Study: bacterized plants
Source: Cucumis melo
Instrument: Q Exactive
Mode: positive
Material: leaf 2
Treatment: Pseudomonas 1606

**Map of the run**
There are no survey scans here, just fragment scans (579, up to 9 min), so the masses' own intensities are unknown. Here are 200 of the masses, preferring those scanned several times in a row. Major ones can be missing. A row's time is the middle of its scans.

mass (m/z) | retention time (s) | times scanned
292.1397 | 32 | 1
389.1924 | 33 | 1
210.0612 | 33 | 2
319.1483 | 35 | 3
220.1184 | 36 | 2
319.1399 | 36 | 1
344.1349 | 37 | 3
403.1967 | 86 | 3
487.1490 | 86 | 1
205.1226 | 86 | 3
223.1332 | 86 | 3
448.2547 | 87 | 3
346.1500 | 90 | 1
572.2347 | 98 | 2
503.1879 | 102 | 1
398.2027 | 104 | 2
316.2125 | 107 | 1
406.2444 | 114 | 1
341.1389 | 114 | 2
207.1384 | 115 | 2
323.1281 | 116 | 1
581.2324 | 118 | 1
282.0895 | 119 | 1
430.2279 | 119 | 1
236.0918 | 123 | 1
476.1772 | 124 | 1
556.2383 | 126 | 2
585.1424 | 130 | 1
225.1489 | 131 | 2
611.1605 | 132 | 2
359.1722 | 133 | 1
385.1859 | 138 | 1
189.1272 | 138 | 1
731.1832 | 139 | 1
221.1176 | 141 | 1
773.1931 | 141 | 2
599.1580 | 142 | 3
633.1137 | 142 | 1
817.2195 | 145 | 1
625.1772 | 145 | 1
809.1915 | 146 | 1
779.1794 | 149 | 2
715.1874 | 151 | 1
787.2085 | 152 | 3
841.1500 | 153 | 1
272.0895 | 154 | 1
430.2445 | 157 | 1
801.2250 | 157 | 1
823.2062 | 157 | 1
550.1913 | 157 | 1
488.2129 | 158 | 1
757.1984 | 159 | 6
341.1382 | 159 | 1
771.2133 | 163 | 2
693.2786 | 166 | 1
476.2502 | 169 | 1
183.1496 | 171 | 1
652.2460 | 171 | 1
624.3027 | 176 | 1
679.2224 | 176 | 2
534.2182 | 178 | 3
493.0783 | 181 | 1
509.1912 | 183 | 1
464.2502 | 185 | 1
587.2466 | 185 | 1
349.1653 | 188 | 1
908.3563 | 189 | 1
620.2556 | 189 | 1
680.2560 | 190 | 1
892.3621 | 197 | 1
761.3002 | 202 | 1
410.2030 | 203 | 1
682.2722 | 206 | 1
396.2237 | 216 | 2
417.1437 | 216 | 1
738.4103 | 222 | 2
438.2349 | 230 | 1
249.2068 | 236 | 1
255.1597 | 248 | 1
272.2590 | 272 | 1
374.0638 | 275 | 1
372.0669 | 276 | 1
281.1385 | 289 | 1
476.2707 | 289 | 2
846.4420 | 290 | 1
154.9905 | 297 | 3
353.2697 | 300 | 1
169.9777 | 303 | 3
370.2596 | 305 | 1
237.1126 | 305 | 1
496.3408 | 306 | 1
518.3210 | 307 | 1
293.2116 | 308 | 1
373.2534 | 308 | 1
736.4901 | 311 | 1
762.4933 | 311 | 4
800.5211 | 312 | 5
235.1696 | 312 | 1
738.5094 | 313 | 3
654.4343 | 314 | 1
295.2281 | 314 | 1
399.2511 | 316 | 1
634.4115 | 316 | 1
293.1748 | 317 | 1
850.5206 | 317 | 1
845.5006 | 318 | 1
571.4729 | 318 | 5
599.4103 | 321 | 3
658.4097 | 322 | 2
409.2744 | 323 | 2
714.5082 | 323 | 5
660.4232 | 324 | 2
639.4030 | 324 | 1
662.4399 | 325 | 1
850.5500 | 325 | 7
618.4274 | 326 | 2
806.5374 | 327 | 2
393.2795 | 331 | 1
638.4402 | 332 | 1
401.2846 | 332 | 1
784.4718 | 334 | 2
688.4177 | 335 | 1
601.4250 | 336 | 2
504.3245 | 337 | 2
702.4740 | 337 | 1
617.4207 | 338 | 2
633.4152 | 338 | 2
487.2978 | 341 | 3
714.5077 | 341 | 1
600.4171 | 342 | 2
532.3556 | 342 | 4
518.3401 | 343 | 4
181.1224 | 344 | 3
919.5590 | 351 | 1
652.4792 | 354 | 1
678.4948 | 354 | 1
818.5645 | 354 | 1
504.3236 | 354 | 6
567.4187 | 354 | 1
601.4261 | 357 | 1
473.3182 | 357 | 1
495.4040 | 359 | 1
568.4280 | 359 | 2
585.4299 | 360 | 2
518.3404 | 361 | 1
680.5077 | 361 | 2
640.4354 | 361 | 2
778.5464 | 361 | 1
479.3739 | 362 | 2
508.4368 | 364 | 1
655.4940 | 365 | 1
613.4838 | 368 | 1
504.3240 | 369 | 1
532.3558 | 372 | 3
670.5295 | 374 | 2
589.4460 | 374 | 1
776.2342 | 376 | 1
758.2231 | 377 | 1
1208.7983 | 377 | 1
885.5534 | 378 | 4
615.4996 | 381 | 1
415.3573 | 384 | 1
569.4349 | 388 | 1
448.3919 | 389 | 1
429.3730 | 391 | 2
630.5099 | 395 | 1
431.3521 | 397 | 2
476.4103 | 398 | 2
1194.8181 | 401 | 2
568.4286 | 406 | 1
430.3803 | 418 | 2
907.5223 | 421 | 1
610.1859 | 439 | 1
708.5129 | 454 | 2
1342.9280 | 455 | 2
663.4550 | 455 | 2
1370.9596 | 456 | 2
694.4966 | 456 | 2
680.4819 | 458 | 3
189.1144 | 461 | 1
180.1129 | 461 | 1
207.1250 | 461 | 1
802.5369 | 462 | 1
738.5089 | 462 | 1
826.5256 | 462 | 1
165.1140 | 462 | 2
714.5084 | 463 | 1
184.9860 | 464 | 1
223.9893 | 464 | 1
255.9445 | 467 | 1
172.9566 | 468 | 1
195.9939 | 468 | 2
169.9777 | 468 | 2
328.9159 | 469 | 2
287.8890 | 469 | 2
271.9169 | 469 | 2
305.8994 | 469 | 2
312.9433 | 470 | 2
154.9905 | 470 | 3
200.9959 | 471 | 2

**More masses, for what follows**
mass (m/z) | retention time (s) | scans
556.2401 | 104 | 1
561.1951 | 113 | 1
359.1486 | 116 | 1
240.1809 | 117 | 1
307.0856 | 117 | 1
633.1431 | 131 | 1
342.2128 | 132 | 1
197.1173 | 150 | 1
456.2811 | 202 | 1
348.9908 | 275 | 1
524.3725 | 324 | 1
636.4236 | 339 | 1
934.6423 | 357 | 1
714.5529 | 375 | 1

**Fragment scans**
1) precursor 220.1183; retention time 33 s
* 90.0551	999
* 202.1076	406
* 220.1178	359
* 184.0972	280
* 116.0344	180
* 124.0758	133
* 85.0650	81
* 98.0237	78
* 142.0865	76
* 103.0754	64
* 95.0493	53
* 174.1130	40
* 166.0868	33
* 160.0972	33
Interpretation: C9H17NO5, seen as [M+H]+. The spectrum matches pantothenic acid, C(O)(C(=O)NCCC(=O)O)C(C)(C)CO (MSI level 2).
Fragment ions:
- 220.1178 C9H18NO5+ (precursor)
- 202.1076 C9H16NO4+ loss of H2O
- 184.0972 C9H14NO3+ loss of 2 H2O
- 174.1130 C8H16NO3+ loss of CH2O2
- 166.0868 C9H12NO2+ loss of 3 H2O
- 160.0972 C7H14NO3+ from *CNC(=O)C(O)C(C)(C)CO
- 142.0865 C7H12NO2+ loss of C2H6O3
- 124.0758 C7H10NO+
- 116.0344 C4H6NO3+ from *C(=O)NCCC(=O)O
- 103.0754 C5H11O2+ from *C(O)C(C)(C)CO
- 98.0237 C4H4NO2+
- 95.0493 C6H7O+
- 90.0551 C3H8NO2+
- 85.0650 C5H9O+

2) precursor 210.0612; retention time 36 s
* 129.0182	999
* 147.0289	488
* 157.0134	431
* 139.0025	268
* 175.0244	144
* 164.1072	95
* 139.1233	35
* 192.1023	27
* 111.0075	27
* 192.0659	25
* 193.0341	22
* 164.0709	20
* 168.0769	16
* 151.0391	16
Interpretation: C6H8O7, seen as [M+NH4]+. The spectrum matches Citric acid, O=C(O)CC(O)(CC(=O)O)C(=O)O (MSI level 2).
Fragment ions:
- 193.0341 C6H9O7+ loss of NH3
- 175.0244 C6H7O6+ loss of H2O + NH3
- 157.0134 C6H5O5+ loss of 2 H2O + NH3
- 147.0289 C5H7O5+ loss of CH5NO2
- 129.0182 C5H5O4+
- 111.0075 C5H3O3+

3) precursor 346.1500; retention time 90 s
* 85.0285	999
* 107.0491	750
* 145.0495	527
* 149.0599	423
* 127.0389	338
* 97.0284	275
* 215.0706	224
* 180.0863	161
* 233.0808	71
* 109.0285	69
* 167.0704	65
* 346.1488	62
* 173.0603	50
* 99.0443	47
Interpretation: [M+NH4]+ of C15H20O8; a weak lead is O=C(O)CCc1ccc(OC2OC(CO)C(O)C(O)C2O)cc1 or something close to it.
Fragment ions:
- 346.1488 C15H24NO8+ (precursor)
- 233.0808 C13H13O4+
- 215.0706 C13H11O3+
- 180.0863 C6H14NO5+
- 173.0603 C11H9O2+
- 167.0704 C9H11O3+
- 149.0599 C9H9O2+
- 145.0495 C6H9O4+
- 127.0389 C6H7O3+
- 109.0285 C6H5O2+
- 107.0491 C7H7O+
- 99.0443 C5H7O2+
- 97.0284 C5H5O2+
- 85.0285 C4H5O2+

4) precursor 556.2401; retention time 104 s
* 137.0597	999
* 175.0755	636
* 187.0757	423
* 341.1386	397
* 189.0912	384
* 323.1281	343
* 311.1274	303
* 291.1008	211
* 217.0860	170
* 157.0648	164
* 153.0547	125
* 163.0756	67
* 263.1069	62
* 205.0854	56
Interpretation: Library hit: COc1cc(C(O)C2COC(c3ccc(OC4OC(CO)C(O)C(O)C4O)c(OC)c3)C2CO)ccc1O; C26H34O12; [M+NH4]+. Regioisomers cannot be ruled out by MS2.
Fragment ions:
- 291.1008 C19H15O3+
- 217.0860 C13H13O3+
- 205.0854 C12H13O3+
- 189.0912 C12H13O2+
- 187.0757 C12H11O2+
- 175.0755 C11H11O2+
- 163.0756 C10H11O2+
- 157.0648 C11H9O+
- 153.0547 C8H9O3+
- 137.0597 C8H9O2+

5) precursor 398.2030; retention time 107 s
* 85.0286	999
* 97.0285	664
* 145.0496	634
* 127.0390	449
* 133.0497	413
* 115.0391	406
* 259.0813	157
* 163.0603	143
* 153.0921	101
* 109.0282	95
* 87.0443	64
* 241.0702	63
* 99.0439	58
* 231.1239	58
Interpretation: [M+NH4]+ of C16H28O10; a weak lead is C=C(C)CCOC1OC(COC2OCC(O)C(O)C2O)C(O)C(O)C1O or something close to it.
Ranked candidates for C16H28O10 [M+NH4]+:
- C=C(C)CCOC1OC(COC2OCC(O)C(O)C2O)C(O)C(O)C1O, p=0.08
- C=C(C)CCOC1OC(COC2OC(CO)C(O)C2O)C(O)C(O)C1O, p=0.05
- CCC=CCOC1OC(COC2OCC(O)C(O)C2O)C(O)C(O)C1O, p=0.05
- something else, p=0.82
Fragment ions:
- 231.1239 C11H19O5+
- 163.0603 C6H11O5+
- 153.0921 C9H13O2+
- 145.0496 C6H9O4+
- 133.0497 C5H9O4+
- 127.0390 C6H7O3+
- 115.0391 C5H7O3+
- 109.0282 C6H5O2+
- 99.0439 C5H7O2+
- 97.0285 C5H5O2+
- 87.0443 C4H7O2+
- 85.0286 C4H5O2+

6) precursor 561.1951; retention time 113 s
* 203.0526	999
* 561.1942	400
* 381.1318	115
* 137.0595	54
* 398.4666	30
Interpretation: [M+Na]+ of C26H34O12; probably Tanegoside (Not validated), COc1cc(C2OCC(C(OC3OC(CO)C(O)C(O)C3O)c3ccc(O)c(OC)c3)C2CO)ccc1O or a near isomer.
Ranked candidates for C26H34O12 [M+Na]+:
- Tanegoside (Not validated), COc1cc(C2OCC(C(OC3OC(CO)C(O)C(O)C3O)c3ccc(O)c(OC)c3)C2CO)ccc1O, p=0.18
- something else, p=0.82
Fragment ions:
- 561.1942 C26H34NaO12+ (precursor)
- 381.1318 C20H22NaO6+
- 203.0526 C6H12NaO6+
- 137.0595 C8H9O2+

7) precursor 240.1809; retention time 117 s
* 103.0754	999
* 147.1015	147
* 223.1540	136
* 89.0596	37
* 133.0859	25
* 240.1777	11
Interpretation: C10H22O5, seen as [M+NH4]+; assigned to Tetraglyme, COCCOCCOCCOCCOC.
Ranked candidates for C10H22O5 [M+NH4]+:
- Tetraglyme, COCCOCCOCCOCCOC, p=0.97
- something else, p=0.03
Fragment ions:
- 223.1540 C10H23O5+ loss of NH3
- 147.1015 C7H15O3+ from *CCOCCOCCOC
- 103.0754 C5H11O2+ from *CCOCCOC

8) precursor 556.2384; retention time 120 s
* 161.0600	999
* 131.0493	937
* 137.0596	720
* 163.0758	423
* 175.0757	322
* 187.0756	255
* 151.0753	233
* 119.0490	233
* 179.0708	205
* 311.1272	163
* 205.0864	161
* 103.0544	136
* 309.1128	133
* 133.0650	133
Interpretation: [M+NH4]+ of C26H34O12; a weak lead is COc1cc(C(OC2OC(CO)C(O)C(O)C2O)C(CO)Oc2ccc(C=CCO)cc2OC)ccc1O or something close to it.
Fragment ions:
- 205.0864 C12H13O3+
- 187.0756 C12H11O2+
- 179.0708 C10H11O3+
- 175.0757 C11H11O2+
- 163.0758 C10H11O2+
- 161.0600 C10H9O2+
- 151.0753 C9H11O2+
- 137.0596 C8H9O2+
- 133.0650 C9H9O+
- 131.0493 C9H7O+
- 119.0490 C8H7O+
- 103.0544 C8H7+

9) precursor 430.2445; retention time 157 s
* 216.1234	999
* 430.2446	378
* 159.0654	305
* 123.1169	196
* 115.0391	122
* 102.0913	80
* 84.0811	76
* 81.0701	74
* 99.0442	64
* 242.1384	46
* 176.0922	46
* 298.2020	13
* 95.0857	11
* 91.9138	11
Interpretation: Likely COC(=O)CCC(=O)OCCN1C(C)(C)CC(OC(=O)CCC(=O)OC)CC1(C)C (C21H35NO8, [M+H]+).
Ranked candidates for C21H35NO8 [M+H]+:
- COC(=O)CCC(=O)OCCN1C(C)(C)CC(OC(=O)CCC(=O)OC)CC1(C)C, p=0.78
- something else, p=0.22
Fragment ions:
- 430.2446 C21H36NO8+ (precursor)
- 242.1384 C12H20NO4+
- 216.1234 C10H18NO4+
- 176.0922 C7H14NO4+
- 159.0654 C7H11O4+ from *CCOC(=O)CCC(=O)OC
- 123.1169 C9H15+
- 115.0391 C5H7O3+ from *C(=O)CCC(=O)OC
- 102.0913 C5H12NO+
- 99.0442 C5H7O2+
- 84.0811 C5H10N+ tetrahydropyridinium (piperidine type)
- 81.0701 C6H9+

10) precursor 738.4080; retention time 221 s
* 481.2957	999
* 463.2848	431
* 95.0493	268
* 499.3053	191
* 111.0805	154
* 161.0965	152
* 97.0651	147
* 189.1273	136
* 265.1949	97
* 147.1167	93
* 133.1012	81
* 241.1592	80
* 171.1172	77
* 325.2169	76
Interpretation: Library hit: Cucurbitacin B 2-O-beta-D-glucoside; C38H56O13; [M+NH4]+; C(C)(C)(C=CC(=O)C(C)(O)C1C(O)CC2(C)C3CC=C4C(CC(OC5OC(CO)C(O)C(O)C5O)C(=O)C4(C)C)C3(C)C(=O)CC12C)OC(C)=O. Isomers are not excluded.
Fragment ions:
- 481.2957 C30H41O5+
- 325.2169 C22H29O2+
- 265.1949 C20H25+
- 241.1592 C17H21O+
- 189.1273 C13H17O+
- 171.1172 C13H15+
- 161.0965 C11H13O+
- 147.1167 C11H15+
- 133.1012 C10H13+
- 111.0805 C7H11O+
- 97.0651 C6H9O+
- 95.0493 C6H7O+

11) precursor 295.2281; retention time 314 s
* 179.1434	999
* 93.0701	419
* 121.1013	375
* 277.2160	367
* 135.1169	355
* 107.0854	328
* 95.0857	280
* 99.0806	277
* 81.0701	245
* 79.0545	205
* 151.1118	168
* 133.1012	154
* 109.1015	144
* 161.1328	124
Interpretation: [M+H]+ of FA 18:3;O, C18H30O3; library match, given at the level the spectrum supports.
Fragment ions:
- 277.2160 C18H29O2+ loss of H2O
- 179.1434 C12H19O+
- 161.1328 C12H17+
- 151.1118 C10H15O+
- 135.1169 C10H15+
- 133.1012 C10H13+
- 121.1013 C9H13+
- 109.1015 C8H13+
- 107.0854 C8H11+
- 99.0806 C6H11O+
- 95.0857 C7H11+
- 93.0701 C7H9+
- 81.0701 C6H9+
- 79.0545 C6H7+

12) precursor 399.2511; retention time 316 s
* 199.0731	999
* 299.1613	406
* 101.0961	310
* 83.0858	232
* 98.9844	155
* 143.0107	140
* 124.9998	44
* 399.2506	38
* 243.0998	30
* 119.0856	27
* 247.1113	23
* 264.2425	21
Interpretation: Tri(butoxyethyl)phosphate, C18H39O7P, [M+H]+, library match (level 2). SMILES CCCCOCCOP(=O)(OCCOCCCC)OCCOCCCC.
Fragment ions:
- 399.2506 C18H40O7P+ (precursor)
- 299.1613 C12H28O6P+ from *OP(=O)(OCCOCCCC)OCCOCCCC
- 243.0998 C8H20O6P+
- 199.0731 C6H16O5P+
- 143.0107 C2H8O5P+
- 124.9998 C2H6O4P+
- 101.0961 C6H13O+ from *CCOCCCC
- 98.9844 H4O4P+
- 83.0858 C6H11+

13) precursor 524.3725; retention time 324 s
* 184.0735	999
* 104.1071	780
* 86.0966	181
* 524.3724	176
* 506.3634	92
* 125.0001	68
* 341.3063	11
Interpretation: Lipid: LPC 18:0 (C26H54NO7P, [M+H]+).
Fragment ions:
- 524.3724 C26H55NO7P+ (precursor)
- 506.3634 C26H53NO6P+ loss of H2O
- 184.0735 C5H15NO4P+
- 125.0001 C2H6O4P+
- 104.1071 C5H14NO+
- 86.0966 C5H12N+

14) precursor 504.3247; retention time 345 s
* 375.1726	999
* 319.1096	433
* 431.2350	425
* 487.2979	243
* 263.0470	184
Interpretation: Tentatively CC(C)(C)c1cc2c(c(C(C)(C)C)c1)OP(=O)(O)Oc1c(cc(C(C)(C)C)cc1C(C)(C)C)C2 (C29H43O4P, [M+NH4]+).
Ranked candidates for C29H43O4P [M+NH4]+:
- CC(C)(C)c1cc2c(c(C(C)(C)C)c1)OP(=O)(O)Oc1c(cc(C(C)(C)C)cc1C(C)(C)C)C2, p=0.63
- something else, p=0.37
Fragment ions:
- 487.2979 C29H44O4P+ loss of NH3
- 431.2350 C25H36O4P+ loss of C4H11N
- 375.1726 C21H28O4P+
- 319.1096 C17H20O4P+
- 263.0470 C13H12O4P+

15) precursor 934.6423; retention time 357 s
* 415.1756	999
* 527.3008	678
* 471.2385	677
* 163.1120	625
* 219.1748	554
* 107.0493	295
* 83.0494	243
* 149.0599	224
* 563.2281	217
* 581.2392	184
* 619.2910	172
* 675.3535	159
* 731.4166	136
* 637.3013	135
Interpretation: Likely CC(C)(C)c1cc(CCC(=O)OCC(CO)(COC(=O)CCc2cc(C(C)(C)C)c(O)c(C(C)(C)C)c2)COC(=O)CCc2cc(C(C)(C)C)c(O)c(C(C)(C)C)c2)cc(C(C)(C)C)c1O (C56H84O10, [M+NH4]+).
Ranked candidates for C56H84O10 [M+NH4]+:
- CC(C)(C)c1cc(CCC(=O)OCC(CO)(COC(=O)CCc2cc(C(C)(C)C)c(O)c(C(C)(C)C)c2)COC(=O)CCc2cc(C(C)(C)C)c(O)c(C(C)(C)C)c2)cc(C(C)(C)C)c1O, p=0.75
- something else, p=0.25
Fragment ions:
- 637.3013 C36H45O10+
- 581.2392 C32H37O10+
- 527.3008 C31H43O7+
- 471.2385 C27H35O7+
- 415.1756 C23H27O7+
- 219.1748 C15H23O+ from *Cc1cc(C(C)(C)C)c(O)c(C(C)(C)C)c1
- 163.1120 C11H15O+
- 149.0599 C9H9O2+
- 107.0493 C7H7O+ hydroxybenzyl
- 83.0494 C5H7O+

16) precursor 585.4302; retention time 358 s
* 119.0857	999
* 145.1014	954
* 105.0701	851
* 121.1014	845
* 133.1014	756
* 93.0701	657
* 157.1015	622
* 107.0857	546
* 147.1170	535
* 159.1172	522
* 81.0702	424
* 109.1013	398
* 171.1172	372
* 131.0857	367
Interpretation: C40H56O3, [M+H]+: Antheraxanthin or an isomer (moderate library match). CC(C=CC=C(C)C=CC1=C(C)CC(O)CC1(C)C)=CC=CC=C(C)C=CC=C(C)C=CC12OC1(C)CC(O)CC2(C)C.
Fragment ions:
- 171.1172 C13H15+
- 159.1172 C12H15+
- 157.1015 C12H13+
- 147.1170 C11H15+
- 145.1014 C11H13+
- 133.1014 C10H13+
- 131.0857 C10H11+
- 121.1014 C9H13+
- 119.0857 C9H11+
- 109.1013 C8H13+
- 107.0857 C8H11+
- 105.0701 C8H9+
- 93.0701 C7H9+

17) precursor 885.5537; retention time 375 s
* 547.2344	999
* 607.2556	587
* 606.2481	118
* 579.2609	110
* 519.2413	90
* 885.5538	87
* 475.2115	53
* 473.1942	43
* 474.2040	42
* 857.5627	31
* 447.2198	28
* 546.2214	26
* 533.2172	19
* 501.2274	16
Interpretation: [M+H]+ of C55H72N4O6; a weak lead is Pheophytin-b, C=Cc1c(C)c2cc3nc(c4c5[nH]c(cc6nc(cc1[nH]2)C(C=O)=C6CC)c(C)c5C(=O)C4C(=O)OC)C(CCC(=O)OCC=C(C)CCCC(C)CCCC(C)CCCC(C)C)C3C or something close to it.
Fragment ions:
- 885.5538 C55H73N4O6+ (precursor)
- 607.2556 C35H35N4O6+
- 606.2481 C35H34N4O6+•
- 579.2609 C34H35N4O5+
- 547.2344 C33H31N4O4+
- 519.2413 C32H31N4O3+
- 474.2040 C27H28N3O5+
- 473.1942 C29H29O6+

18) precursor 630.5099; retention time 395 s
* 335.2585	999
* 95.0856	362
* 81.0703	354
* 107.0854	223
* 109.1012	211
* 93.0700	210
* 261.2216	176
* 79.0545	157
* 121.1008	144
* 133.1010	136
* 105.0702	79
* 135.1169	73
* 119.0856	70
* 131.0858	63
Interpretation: Level 3: DG 18:3_18:3 | C39H64O5 | [M+NH4]+.
Fragment ions:
- 335.2585 C21H35O3+
- 261.2216 C18H29O+
- 135.1169 C10H15+
- 133.1010 C10H13+
- 131.0858 C10H11+
- 121.1008 C9H13+
- 119.0856 C9H11+
- 109.1012 C8H13+
- 107.0854 C8H11+
- 105.0702 C8H9+
- 95.0856 C7H11+
- 93.0700 C7H9+
- 81.0703 C6H9+
- 79.0545 C6H7+

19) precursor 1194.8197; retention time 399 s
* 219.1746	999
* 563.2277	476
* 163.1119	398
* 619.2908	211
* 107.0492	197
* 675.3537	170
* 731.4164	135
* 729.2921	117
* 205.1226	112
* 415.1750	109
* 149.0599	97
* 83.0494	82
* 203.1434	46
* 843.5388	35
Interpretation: Likely Antioxidant 1010, CC(C)(C)c1cc(CCC(=O)OCC(COC(=O)CCc2cc(C(C)(C)C)c(O)c(C(C)(C)C)c2)(COC(=O)CCc2cc(C(C)(C)C)c(O)c(C(C)(C)C)c2)COC(=O)CCc2cc(C(C)(C)C)c(O)c(C(C)(C)C)c2)cc(C(C)(C)C)c1O (C73H108O12, [M+NH4]+).
Ranked candidates for C73H108O12 [M+NH4]+:
- Antioxidant 1010, CC(C)(C)c1cc(CCC(=O)OCC(COC(=O)CCc2cc(C(C)(C)C)c(O)c(C(C)(C)C)c2)(COC(=O)CCc2cc(C(C)(C)C)c(O)c(C(C)(C)C)c2)COC(=O)CCc2cc(C(C)(C)C)c(O)c(C(C)(C)C)c2)cc(C(C)(C)C)c1O, p=0.85
- something else, p=0.15
Fragment ions:
- 731.4164 C44H59O9+
- 729.2921 C41H45O12+
- 675.3537 C40H51O9+
- 415.1750 C23H27O7+
- 219.1746 C15H23O+ from *Cc1cc(C(C)(C)C)c(O)c(C(C)(C)C)c1
- 205.1226 C13H17O2+
- 203.1434 C14H19O+
- 163.1119 C11H15O+
- 149.0599 C9H9O2+
- 107.0492 C7H7O+ hydroxybenzyl
- 83.0494 C5H7O+

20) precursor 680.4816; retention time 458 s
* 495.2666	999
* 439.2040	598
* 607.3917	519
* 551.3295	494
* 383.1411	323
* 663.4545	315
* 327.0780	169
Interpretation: Likely Tris(2,4-di-tert-butylphenyl)phosphate, CC(C)(C)c1ccc(OP(=O)(Oc2ccc(C(C)(C)C)cc2C(C)(C)C)Oc2ccc(C(C)(C)C)cc2C(C)(C)C)c(C(C)(C)C)c1 (C42H63O4P, [M+NH4]+).
Ranked candidates for C42H63O4P [M+NH4]+:
- Tris(2,4-di-tert-butylphenyl)phosphate, CC(C)(C)c1ccc(OP(=O)(Oc2ccc(C(C)(C)C)cc2C(C)(C)C)Oc2ccc(C(C)(C)C)cc2C(C)(C)C)c(C(C)(C)C)c1, p=0.84
- something else, p=0.16
Fragment ions:
- 663.4545 C42H64O4P+ loss of NH3
- 607.3917 C38H56O4P+ loss of C4H11N
- 551.3295 C34H48O4P+
- 495.2666 C30H40O4P+
- 439.2040 C26H32O4P+
- 383.1411 C22H24O4P+
- 327.0780 C18H16O4P+

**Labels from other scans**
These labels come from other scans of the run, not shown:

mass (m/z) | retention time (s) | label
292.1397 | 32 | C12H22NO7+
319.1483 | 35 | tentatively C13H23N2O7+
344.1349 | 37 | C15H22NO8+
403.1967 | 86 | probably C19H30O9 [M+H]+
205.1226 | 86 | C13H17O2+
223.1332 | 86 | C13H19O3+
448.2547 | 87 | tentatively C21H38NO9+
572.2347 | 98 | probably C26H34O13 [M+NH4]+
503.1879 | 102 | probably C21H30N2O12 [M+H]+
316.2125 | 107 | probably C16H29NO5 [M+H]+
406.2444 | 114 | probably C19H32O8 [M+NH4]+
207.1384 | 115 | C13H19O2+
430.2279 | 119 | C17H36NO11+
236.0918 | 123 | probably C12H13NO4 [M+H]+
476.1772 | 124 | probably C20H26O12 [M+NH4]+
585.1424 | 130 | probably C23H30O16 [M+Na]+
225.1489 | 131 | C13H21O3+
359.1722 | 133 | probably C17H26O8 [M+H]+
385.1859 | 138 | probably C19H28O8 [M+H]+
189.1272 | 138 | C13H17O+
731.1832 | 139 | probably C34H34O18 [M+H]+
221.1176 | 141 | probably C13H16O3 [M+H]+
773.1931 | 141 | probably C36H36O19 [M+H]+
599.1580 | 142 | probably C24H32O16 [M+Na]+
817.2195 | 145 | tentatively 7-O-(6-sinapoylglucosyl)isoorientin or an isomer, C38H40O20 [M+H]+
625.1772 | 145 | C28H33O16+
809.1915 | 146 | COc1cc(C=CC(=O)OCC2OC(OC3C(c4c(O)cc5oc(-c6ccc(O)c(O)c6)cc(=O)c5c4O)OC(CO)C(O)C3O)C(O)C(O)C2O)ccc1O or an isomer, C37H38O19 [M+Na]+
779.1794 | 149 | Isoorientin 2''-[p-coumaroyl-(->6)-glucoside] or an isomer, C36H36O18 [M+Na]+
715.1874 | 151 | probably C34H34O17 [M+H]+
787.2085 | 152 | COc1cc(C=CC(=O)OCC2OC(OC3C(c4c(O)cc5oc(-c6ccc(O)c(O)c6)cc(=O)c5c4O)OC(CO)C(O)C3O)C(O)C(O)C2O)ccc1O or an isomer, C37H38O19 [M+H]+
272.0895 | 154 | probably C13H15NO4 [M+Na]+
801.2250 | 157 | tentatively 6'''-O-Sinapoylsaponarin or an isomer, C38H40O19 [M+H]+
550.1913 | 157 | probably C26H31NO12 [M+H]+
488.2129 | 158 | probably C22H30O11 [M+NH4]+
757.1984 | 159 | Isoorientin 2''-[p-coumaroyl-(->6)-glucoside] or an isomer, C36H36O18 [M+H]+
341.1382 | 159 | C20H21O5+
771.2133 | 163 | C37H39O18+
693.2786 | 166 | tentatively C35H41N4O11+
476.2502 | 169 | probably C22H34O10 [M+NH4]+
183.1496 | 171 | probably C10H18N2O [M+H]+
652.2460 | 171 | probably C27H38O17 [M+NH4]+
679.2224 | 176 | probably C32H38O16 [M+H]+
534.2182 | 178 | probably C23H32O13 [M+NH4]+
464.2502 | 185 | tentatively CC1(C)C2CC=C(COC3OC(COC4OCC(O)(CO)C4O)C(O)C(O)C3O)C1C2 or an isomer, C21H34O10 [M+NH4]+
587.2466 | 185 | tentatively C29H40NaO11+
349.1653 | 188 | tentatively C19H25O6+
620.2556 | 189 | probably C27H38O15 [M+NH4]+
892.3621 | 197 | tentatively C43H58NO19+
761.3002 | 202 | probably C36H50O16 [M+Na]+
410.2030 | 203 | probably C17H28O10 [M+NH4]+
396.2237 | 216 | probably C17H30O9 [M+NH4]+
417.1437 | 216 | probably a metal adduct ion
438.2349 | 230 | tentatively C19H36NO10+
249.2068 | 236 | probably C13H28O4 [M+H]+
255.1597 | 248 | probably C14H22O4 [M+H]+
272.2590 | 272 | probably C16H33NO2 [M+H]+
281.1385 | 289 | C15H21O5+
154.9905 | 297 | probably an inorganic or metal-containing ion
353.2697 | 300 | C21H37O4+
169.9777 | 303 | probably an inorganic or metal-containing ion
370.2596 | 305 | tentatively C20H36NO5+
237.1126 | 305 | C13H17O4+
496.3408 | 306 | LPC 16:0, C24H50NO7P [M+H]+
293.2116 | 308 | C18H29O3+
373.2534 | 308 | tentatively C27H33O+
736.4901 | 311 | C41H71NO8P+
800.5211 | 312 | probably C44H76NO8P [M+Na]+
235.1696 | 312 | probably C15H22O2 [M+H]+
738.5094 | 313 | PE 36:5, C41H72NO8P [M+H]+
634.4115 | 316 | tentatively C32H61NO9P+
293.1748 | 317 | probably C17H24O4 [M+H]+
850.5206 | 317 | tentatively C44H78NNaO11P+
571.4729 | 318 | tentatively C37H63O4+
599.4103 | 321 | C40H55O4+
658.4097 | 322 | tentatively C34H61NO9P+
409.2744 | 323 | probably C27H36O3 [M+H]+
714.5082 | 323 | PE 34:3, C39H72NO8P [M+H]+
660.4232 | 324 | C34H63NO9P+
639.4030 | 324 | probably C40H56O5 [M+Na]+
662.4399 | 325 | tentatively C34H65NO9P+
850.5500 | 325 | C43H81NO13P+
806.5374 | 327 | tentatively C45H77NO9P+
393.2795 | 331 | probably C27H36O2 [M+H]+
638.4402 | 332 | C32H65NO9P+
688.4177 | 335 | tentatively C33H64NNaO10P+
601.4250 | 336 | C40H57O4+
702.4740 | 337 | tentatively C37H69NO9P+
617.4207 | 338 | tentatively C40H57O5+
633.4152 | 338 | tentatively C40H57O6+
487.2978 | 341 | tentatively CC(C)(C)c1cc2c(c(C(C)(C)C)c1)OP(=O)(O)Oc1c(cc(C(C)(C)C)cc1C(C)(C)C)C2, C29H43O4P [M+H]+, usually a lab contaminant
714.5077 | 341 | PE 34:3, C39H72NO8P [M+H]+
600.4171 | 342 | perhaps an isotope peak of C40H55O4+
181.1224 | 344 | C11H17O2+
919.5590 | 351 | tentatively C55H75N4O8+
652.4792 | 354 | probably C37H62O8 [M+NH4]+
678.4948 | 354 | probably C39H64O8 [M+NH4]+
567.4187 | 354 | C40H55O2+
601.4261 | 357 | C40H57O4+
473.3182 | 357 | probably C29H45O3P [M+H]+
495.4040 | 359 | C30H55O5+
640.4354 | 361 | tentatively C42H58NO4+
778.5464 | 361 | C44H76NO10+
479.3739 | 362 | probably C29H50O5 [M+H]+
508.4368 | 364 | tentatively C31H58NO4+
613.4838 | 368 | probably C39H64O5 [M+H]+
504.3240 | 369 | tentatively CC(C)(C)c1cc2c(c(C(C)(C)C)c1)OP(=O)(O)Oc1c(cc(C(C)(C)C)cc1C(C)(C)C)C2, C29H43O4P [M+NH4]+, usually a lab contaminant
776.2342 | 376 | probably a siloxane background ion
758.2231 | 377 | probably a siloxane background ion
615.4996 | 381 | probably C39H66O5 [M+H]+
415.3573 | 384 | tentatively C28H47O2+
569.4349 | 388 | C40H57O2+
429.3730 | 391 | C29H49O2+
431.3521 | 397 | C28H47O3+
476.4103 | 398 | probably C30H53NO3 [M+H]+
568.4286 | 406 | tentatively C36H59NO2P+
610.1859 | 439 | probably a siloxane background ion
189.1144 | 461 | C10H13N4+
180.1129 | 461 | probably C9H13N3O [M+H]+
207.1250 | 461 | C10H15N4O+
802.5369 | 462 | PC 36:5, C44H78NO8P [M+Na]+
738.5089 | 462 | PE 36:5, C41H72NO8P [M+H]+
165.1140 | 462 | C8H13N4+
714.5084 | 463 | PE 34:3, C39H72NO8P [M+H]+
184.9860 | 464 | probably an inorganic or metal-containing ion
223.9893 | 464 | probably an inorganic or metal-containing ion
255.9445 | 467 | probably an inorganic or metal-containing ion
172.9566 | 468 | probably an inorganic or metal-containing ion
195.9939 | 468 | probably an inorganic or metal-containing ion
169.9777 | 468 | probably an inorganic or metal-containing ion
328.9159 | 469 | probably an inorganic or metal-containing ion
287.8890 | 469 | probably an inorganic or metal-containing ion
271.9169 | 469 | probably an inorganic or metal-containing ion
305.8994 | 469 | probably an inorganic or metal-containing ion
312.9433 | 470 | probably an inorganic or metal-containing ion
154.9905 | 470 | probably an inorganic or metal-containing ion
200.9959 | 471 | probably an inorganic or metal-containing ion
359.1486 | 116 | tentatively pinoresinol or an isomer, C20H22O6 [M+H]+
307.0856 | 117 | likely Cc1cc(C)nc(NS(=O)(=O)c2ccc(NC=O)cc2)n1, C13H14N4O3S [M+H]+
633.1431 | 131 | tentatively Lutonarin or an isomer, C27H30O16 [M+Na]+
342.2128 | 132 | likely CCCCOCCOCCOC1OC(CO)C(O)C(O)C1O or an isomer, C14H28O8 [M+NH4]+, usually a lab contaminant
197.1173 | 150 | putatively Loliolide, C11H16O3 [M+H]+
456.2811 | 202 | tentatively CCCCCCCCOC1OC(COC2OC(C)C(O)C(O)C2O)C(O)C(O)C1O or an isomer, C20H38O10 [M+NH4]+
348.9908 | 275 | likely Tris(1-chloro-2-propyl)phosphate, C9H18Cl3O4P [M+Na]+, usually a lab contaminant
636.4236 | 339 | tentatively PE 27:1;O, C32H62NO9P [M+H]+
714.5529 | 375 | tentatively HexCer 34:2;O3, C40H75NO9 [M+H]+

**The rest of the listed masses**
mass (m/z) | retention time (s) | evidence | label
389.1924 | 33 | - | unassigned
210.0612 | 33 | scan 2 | putatively Citric acid, C6H8O7 [M+NH4]+
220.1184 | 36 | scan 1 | putatively pantothenic acid, C9H17NO5 [M+H]+
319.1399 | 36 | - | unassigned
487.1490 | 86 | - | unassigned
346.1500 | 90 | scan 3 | tentatively O=C(O)CCc1ccc(OC2OC(CO)C(O)C(O)C2O)cc1 or an isomer, C15H20O8 [M+NH4]+
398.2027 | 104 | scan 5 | tentatively C=C(C)CCOC1OC(COC2OCC(O)C(O)C2O)C(O)C(O)C1O or an isomer, C16H28O10 [M+NH4]+
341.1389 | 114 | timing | probably [M+H-H2O]+ of the molecule that gives 359.1486 (tentatively pinoresinol or an isomer)
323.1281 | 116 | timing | probably [M+H-2H2O]+ of the molecule that gives 359.1486 (tentatively pinoresinol or an isomer)
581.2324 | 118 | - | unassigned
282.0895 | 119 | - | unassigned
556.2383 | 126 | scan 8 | tentatively COc1cc(C(OC2OC(CO)C(O)C(O)C2O)C(CO)Oc2ccc(C=CCO)cc2OC)ccc1O or an isomer, C26H34O12 [M+NH4]+
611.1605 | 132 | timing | probably [M+H]+ of the molecule that gives 633.1431 (tentatively Lutonarin or an isomer)
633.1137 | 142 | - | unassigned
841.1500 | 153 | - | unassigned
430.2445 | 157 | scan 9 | likely COC(=O)CCC(=O)OCCN1C(C)(C)CC(OC(=O)CCC(=O)OC)CC1(C)C, C21H35NO8 [M+H]+, usually a lab contaminant
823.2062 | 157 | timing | probably [M+Na]+ of the molecule that gives 801.2250 (tentatively 6'''-O-Sinapoylsaponarin or an isomer)
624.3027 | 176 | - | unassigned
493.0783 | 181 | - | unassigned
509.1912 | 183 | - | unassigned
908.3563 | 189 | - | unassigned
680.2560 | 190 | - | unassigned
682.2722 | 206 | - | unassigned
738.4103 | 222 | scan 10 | putatively Cucurbitacin B 2-O-beta-D-glucoside or an isomer, C38H56O13 [M+NH4]+
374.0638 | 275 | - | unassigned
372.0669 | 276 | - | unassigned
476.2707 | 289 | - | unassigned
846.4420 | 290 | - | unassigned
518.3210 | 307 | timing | probably [M+Na]+ of the molecule that gives 496.3408 (LPC 16:0)
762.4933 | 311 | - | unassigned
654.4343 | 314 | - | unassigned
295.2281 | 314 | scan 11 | putatively FA 18:3;O, C18H30O3 [M+H]+
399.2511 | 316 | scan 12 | putatively Tri(butoxyethyl)phosphate, C18H39O7P [M+H]+, usually a lab contaminant
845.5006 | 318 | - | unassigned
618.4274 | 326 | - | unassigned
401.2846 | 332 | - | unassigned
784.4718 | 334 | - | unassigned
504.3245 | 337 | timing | probably [M+NH4]+ of the molecule that gives 487.2978 (C29H43O4P), usually a lab contaminant
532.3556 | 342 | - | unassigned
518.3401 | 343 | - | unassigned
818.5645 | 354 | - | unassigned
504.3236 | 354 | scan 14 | tentatively CC(C)(C)c1cc2c(c(C(C)(C)C)c1)OP(=O)(O)Oc1c(cc(C(C)(C)C)cc1C(C)(C)C)C2, C29H43O4P [M+NH4]+, usually a lab contaminant
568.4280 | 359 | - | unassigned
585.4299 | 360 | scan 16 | tentatively Antheraxanthin or an isomer, C40H56O3 [M+H]+
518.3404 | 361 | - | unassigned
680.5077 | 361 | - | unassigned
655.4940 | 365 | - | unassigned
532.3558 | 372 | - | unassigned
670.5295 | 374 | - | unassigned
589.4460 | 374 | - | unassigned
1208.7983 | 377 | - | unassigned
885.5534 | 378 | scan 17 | tentatively Pheophytin-b or an isomer, C55H72N4O6 [M+H]+
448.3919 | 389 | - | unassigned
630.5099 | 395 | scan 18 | DG 18:3_18:3, C39H64O5 [M+NH4]+
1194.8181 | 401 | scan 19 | likely Antioxidant 1010, C73H108O12 [M+NH4]+, usually a lab contaminant
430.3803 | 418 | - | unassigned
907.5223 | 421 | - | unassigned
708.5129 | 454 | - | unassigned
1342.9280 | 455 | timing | probably [2M+NH4]+ of the molecule that gives 680.4819 (likely Tris(2,4-di-tert-butylphenyl)phosphate), usually a lab contaminant
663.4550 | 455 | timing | probably [M+H]+ of the molecule that gives 680.4819 (likely Tris(2,4-di-tert-butylphenyl)phosphate), usually a lab contaminant
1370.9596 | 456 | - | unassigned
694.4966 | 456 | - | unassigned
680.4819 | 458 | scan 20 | likely Tris(2,4-di-tert-butylphenyl)phosphate, C42H63O4P [M+NH4]+, usually a lab contaminant
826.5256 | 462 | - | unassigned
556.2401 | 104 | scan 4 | putatively COc1cc(C(O)C2COC(c3ccc(OC4OC(CO)C(O)C(O)C4O)c(OC)c3)C2CO)ccc1O or an isomer, C26H34O12 [M+NH4]+
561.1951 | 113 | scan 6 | likely Tanegoside (Not validated) or an isomer, C26H34O12 [M+Na]+
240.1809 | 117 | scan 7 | Tetraglyme, C10H22O5 [M+NH4]+, usually a lab contaminant
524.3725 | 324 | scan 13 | LPC 18:0, C26H54NO7P [M+H]+
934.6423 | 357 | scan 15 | likely CC(C)(C)c1cc(CCC(=O)OCC(CO)(COC(=O)CCc2cc(C(C)(C)C)c(O)c(C(C)(C)C)c2)COC(=O)CCc2cc(C(C)(C)C)c(O)c(C(C)(C)C)c2)cc(C(C)(C)C)c1O, C56H84O10 [M+NH4]+, usually a lab contaminant

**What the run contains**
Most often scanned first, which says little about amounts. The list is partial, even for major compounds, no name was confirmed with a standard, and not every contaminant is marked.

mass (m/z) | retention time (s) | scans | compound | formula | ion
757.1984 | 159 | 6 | Isoorientin 2''-[p-coumaroyl-(->6)-glucoside] or an isomer | C36H36O18 | [M+H]+
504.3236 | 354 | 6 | tentatively CC(C)(C)c1cc2c(c(C(C)(C)C)c1)OP(=O)(O)Oc1c(cc(C(C)(C)C)cc1C(C)(C)C)C2, usually a lab contaminant | C29H43O4P | [M+NH4]+
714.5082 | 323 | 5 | PE 34:3 | C39H72NO8P | [M+H]+
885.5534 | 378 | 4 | tentatively Pheophytin-b or an isomer | C55H72N4O6 | [M+H]+
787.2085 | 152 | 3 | COc1cc(C=CC(=O)OCC2OC(OC3C(c4c(O)cc5oc(-c6ccc(O)c(O)c6)cc(=O)c5c4O)OC(CO)C(O)C3O)C(O)C(O)C2O)ccc1O or an isomer | C37H38O19 | [M+H]+
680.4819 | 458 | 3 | likely Tris(2,4-di-tert-butylphenyl)phosphate, usually a lab contaminant | C42H63O4P | [M+NH4]+
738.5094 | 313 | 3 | PE 36:5 | C41H72NO8P | [M+H]+
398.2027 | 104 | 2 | tentatively C=C(C)CCOC1OC(COC2OCC(O)C(O)C2O)C(O)C(O)C1O or an isomer | C16H28O10 | [M+NH4]+
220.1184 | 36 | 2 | putatively pantothenic acid | C9H17NO5 | [M+H]+
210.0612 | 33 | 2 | putatively Citric acid | C6H8O7 | [M+NH4]+
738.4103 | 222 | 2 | putatively Cucurbitacin B 2-O-beta-D-glucoside or an isomer | C38H56O13 | [M+NH4]+
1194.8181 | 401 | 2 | likely Antioxidant 1010, usually a lab contaminant | C73H108O12 | [M+NH4]+
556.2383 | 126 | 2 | tentatively COc1cc(C(OC2OC(CO)C(O)C(O)C2O)C(CO)Oc2ccc(C=CCO)cc2OC)ccc1O or an isomer | C26H34O12 | [M+NH4]+
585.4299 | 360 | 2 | tentatively Antheraxanthin or an isomer | C40H56O3 | [M+H]+
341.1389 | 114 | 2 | tentatively pinoresinol or an isomer | C20H22O6 | probably [M+H-H2O]+
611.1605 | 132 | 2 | tentatively Lutonarin or an isomer | C27H30O16 | probably [M+H]+
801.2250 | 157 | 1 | tentatively 6'''-O-Sinapoylsaponarin or an isomer | C38H40O19 | [M+H]+
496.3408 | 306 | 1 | LPC 16:0 | C24H50NO7P | [M+H]+
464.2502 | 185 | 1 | tentatively CC1(C)C2CC=C(COC3OC(COC4OCC(O)(CO)C4O)C(O)C(O)C3O)C1C2 or an isomer | C21H34O10 | [M+NH4]+
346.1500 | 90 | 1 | tentatively O=C(O)CCc1ccc(OC2OC(CO)C(O)C(O)C2O)cc1 or an isomer | C15H20O8 | [M+NH4]+
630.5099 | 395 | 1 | DG 18:3_18:3 | C39H64O5 | [M+NH4]+
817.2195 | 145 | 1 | tentatively 7-O-(6-sinapoylglucosyl)isoorientin or an isomer | C38H40O20 | [M+H]+
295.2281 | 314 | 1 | putatively FA 18:3;O | C18H30O3 | [M+H]+
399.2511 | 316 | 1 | putatively Tri(butoxyethyl)phosphate, usually a lab contaminant | C18H39O7P | [M+H]+
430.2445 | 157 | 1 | likely COC(=O)CCC(=O)OCCN1C(C)(C)CC(OC(=O)CCC(=O)OC)CC1(C)C, usually a lab contaminant | C21H35NO8 | [M+H]+
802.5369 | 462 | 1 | PC 36:5 | C44H78NO8P | [M+Na]+
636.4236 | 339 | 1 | tentatively PE 27:1;O | C32H62NO9P | [M+H]+
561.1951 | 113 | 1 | likely Tanegoside (Not validated) or an isomer | C26H34O12 | [M+Na]+
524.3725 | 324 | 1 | LPC 18:0 | C26H54NO7P | [M+H]+
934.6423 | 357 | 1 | likely CC(C)(C)c1cc(CCC(=O)OCC(CO)(COC(=O)CCc2cc(C(C)(C)C)c(O)c(C(C)(C)C)c2)COC(=O)CCc2cc(C(C)(C)C)c(O)c(C(C)(C)C)c2)cc(C(C)(C)C)c1O, usually a lab contaminant | C56H84O10 | [M+NH4]+
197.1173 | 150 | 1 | putatively Loliolide | C11H16O3 | [M+H]+
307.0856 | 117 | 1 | likely Cc1cc(C)nc(NS(=O)(=O)c2ccc(NC=O)cc2)n1 | C13H14N4O3S | [M+H]+
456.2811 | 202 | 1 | tentatively CCCCCCCCOC1OC(COC2OC(C)C(O)C(O)C2O)C(O)C(O)C1O or an isomer | C20H38O10 | [M+NH4]+
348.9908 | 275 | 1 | likely Tris(1-chloro-2-propyl)phosphate, usually a lab contaminant | C9H18Cl3O4P | [M+Na]+
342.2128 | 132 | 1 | likely CCCCOCCOCCOC1OC(CO)C(O)C(O)C1O or an isomer, usually a lab contaminant | C14H28O8 | [M+NH4]+
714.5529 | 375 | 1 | tentatively HexCer 34:2;O3 | C40H75NO9 | [M+H]+
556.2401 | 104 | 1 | putatively COc1cc(C(O)C2COC(c3ccc(OC4OC(CO)C(O)C(O)C4O)c(OC)c3)C2CO)ccc1O or an isomer | C26H34O12 | [M+NH4]+
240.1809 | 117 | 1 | Tetraglyme, usually a lab contaminant | C10H22O5 | [M+NH4]+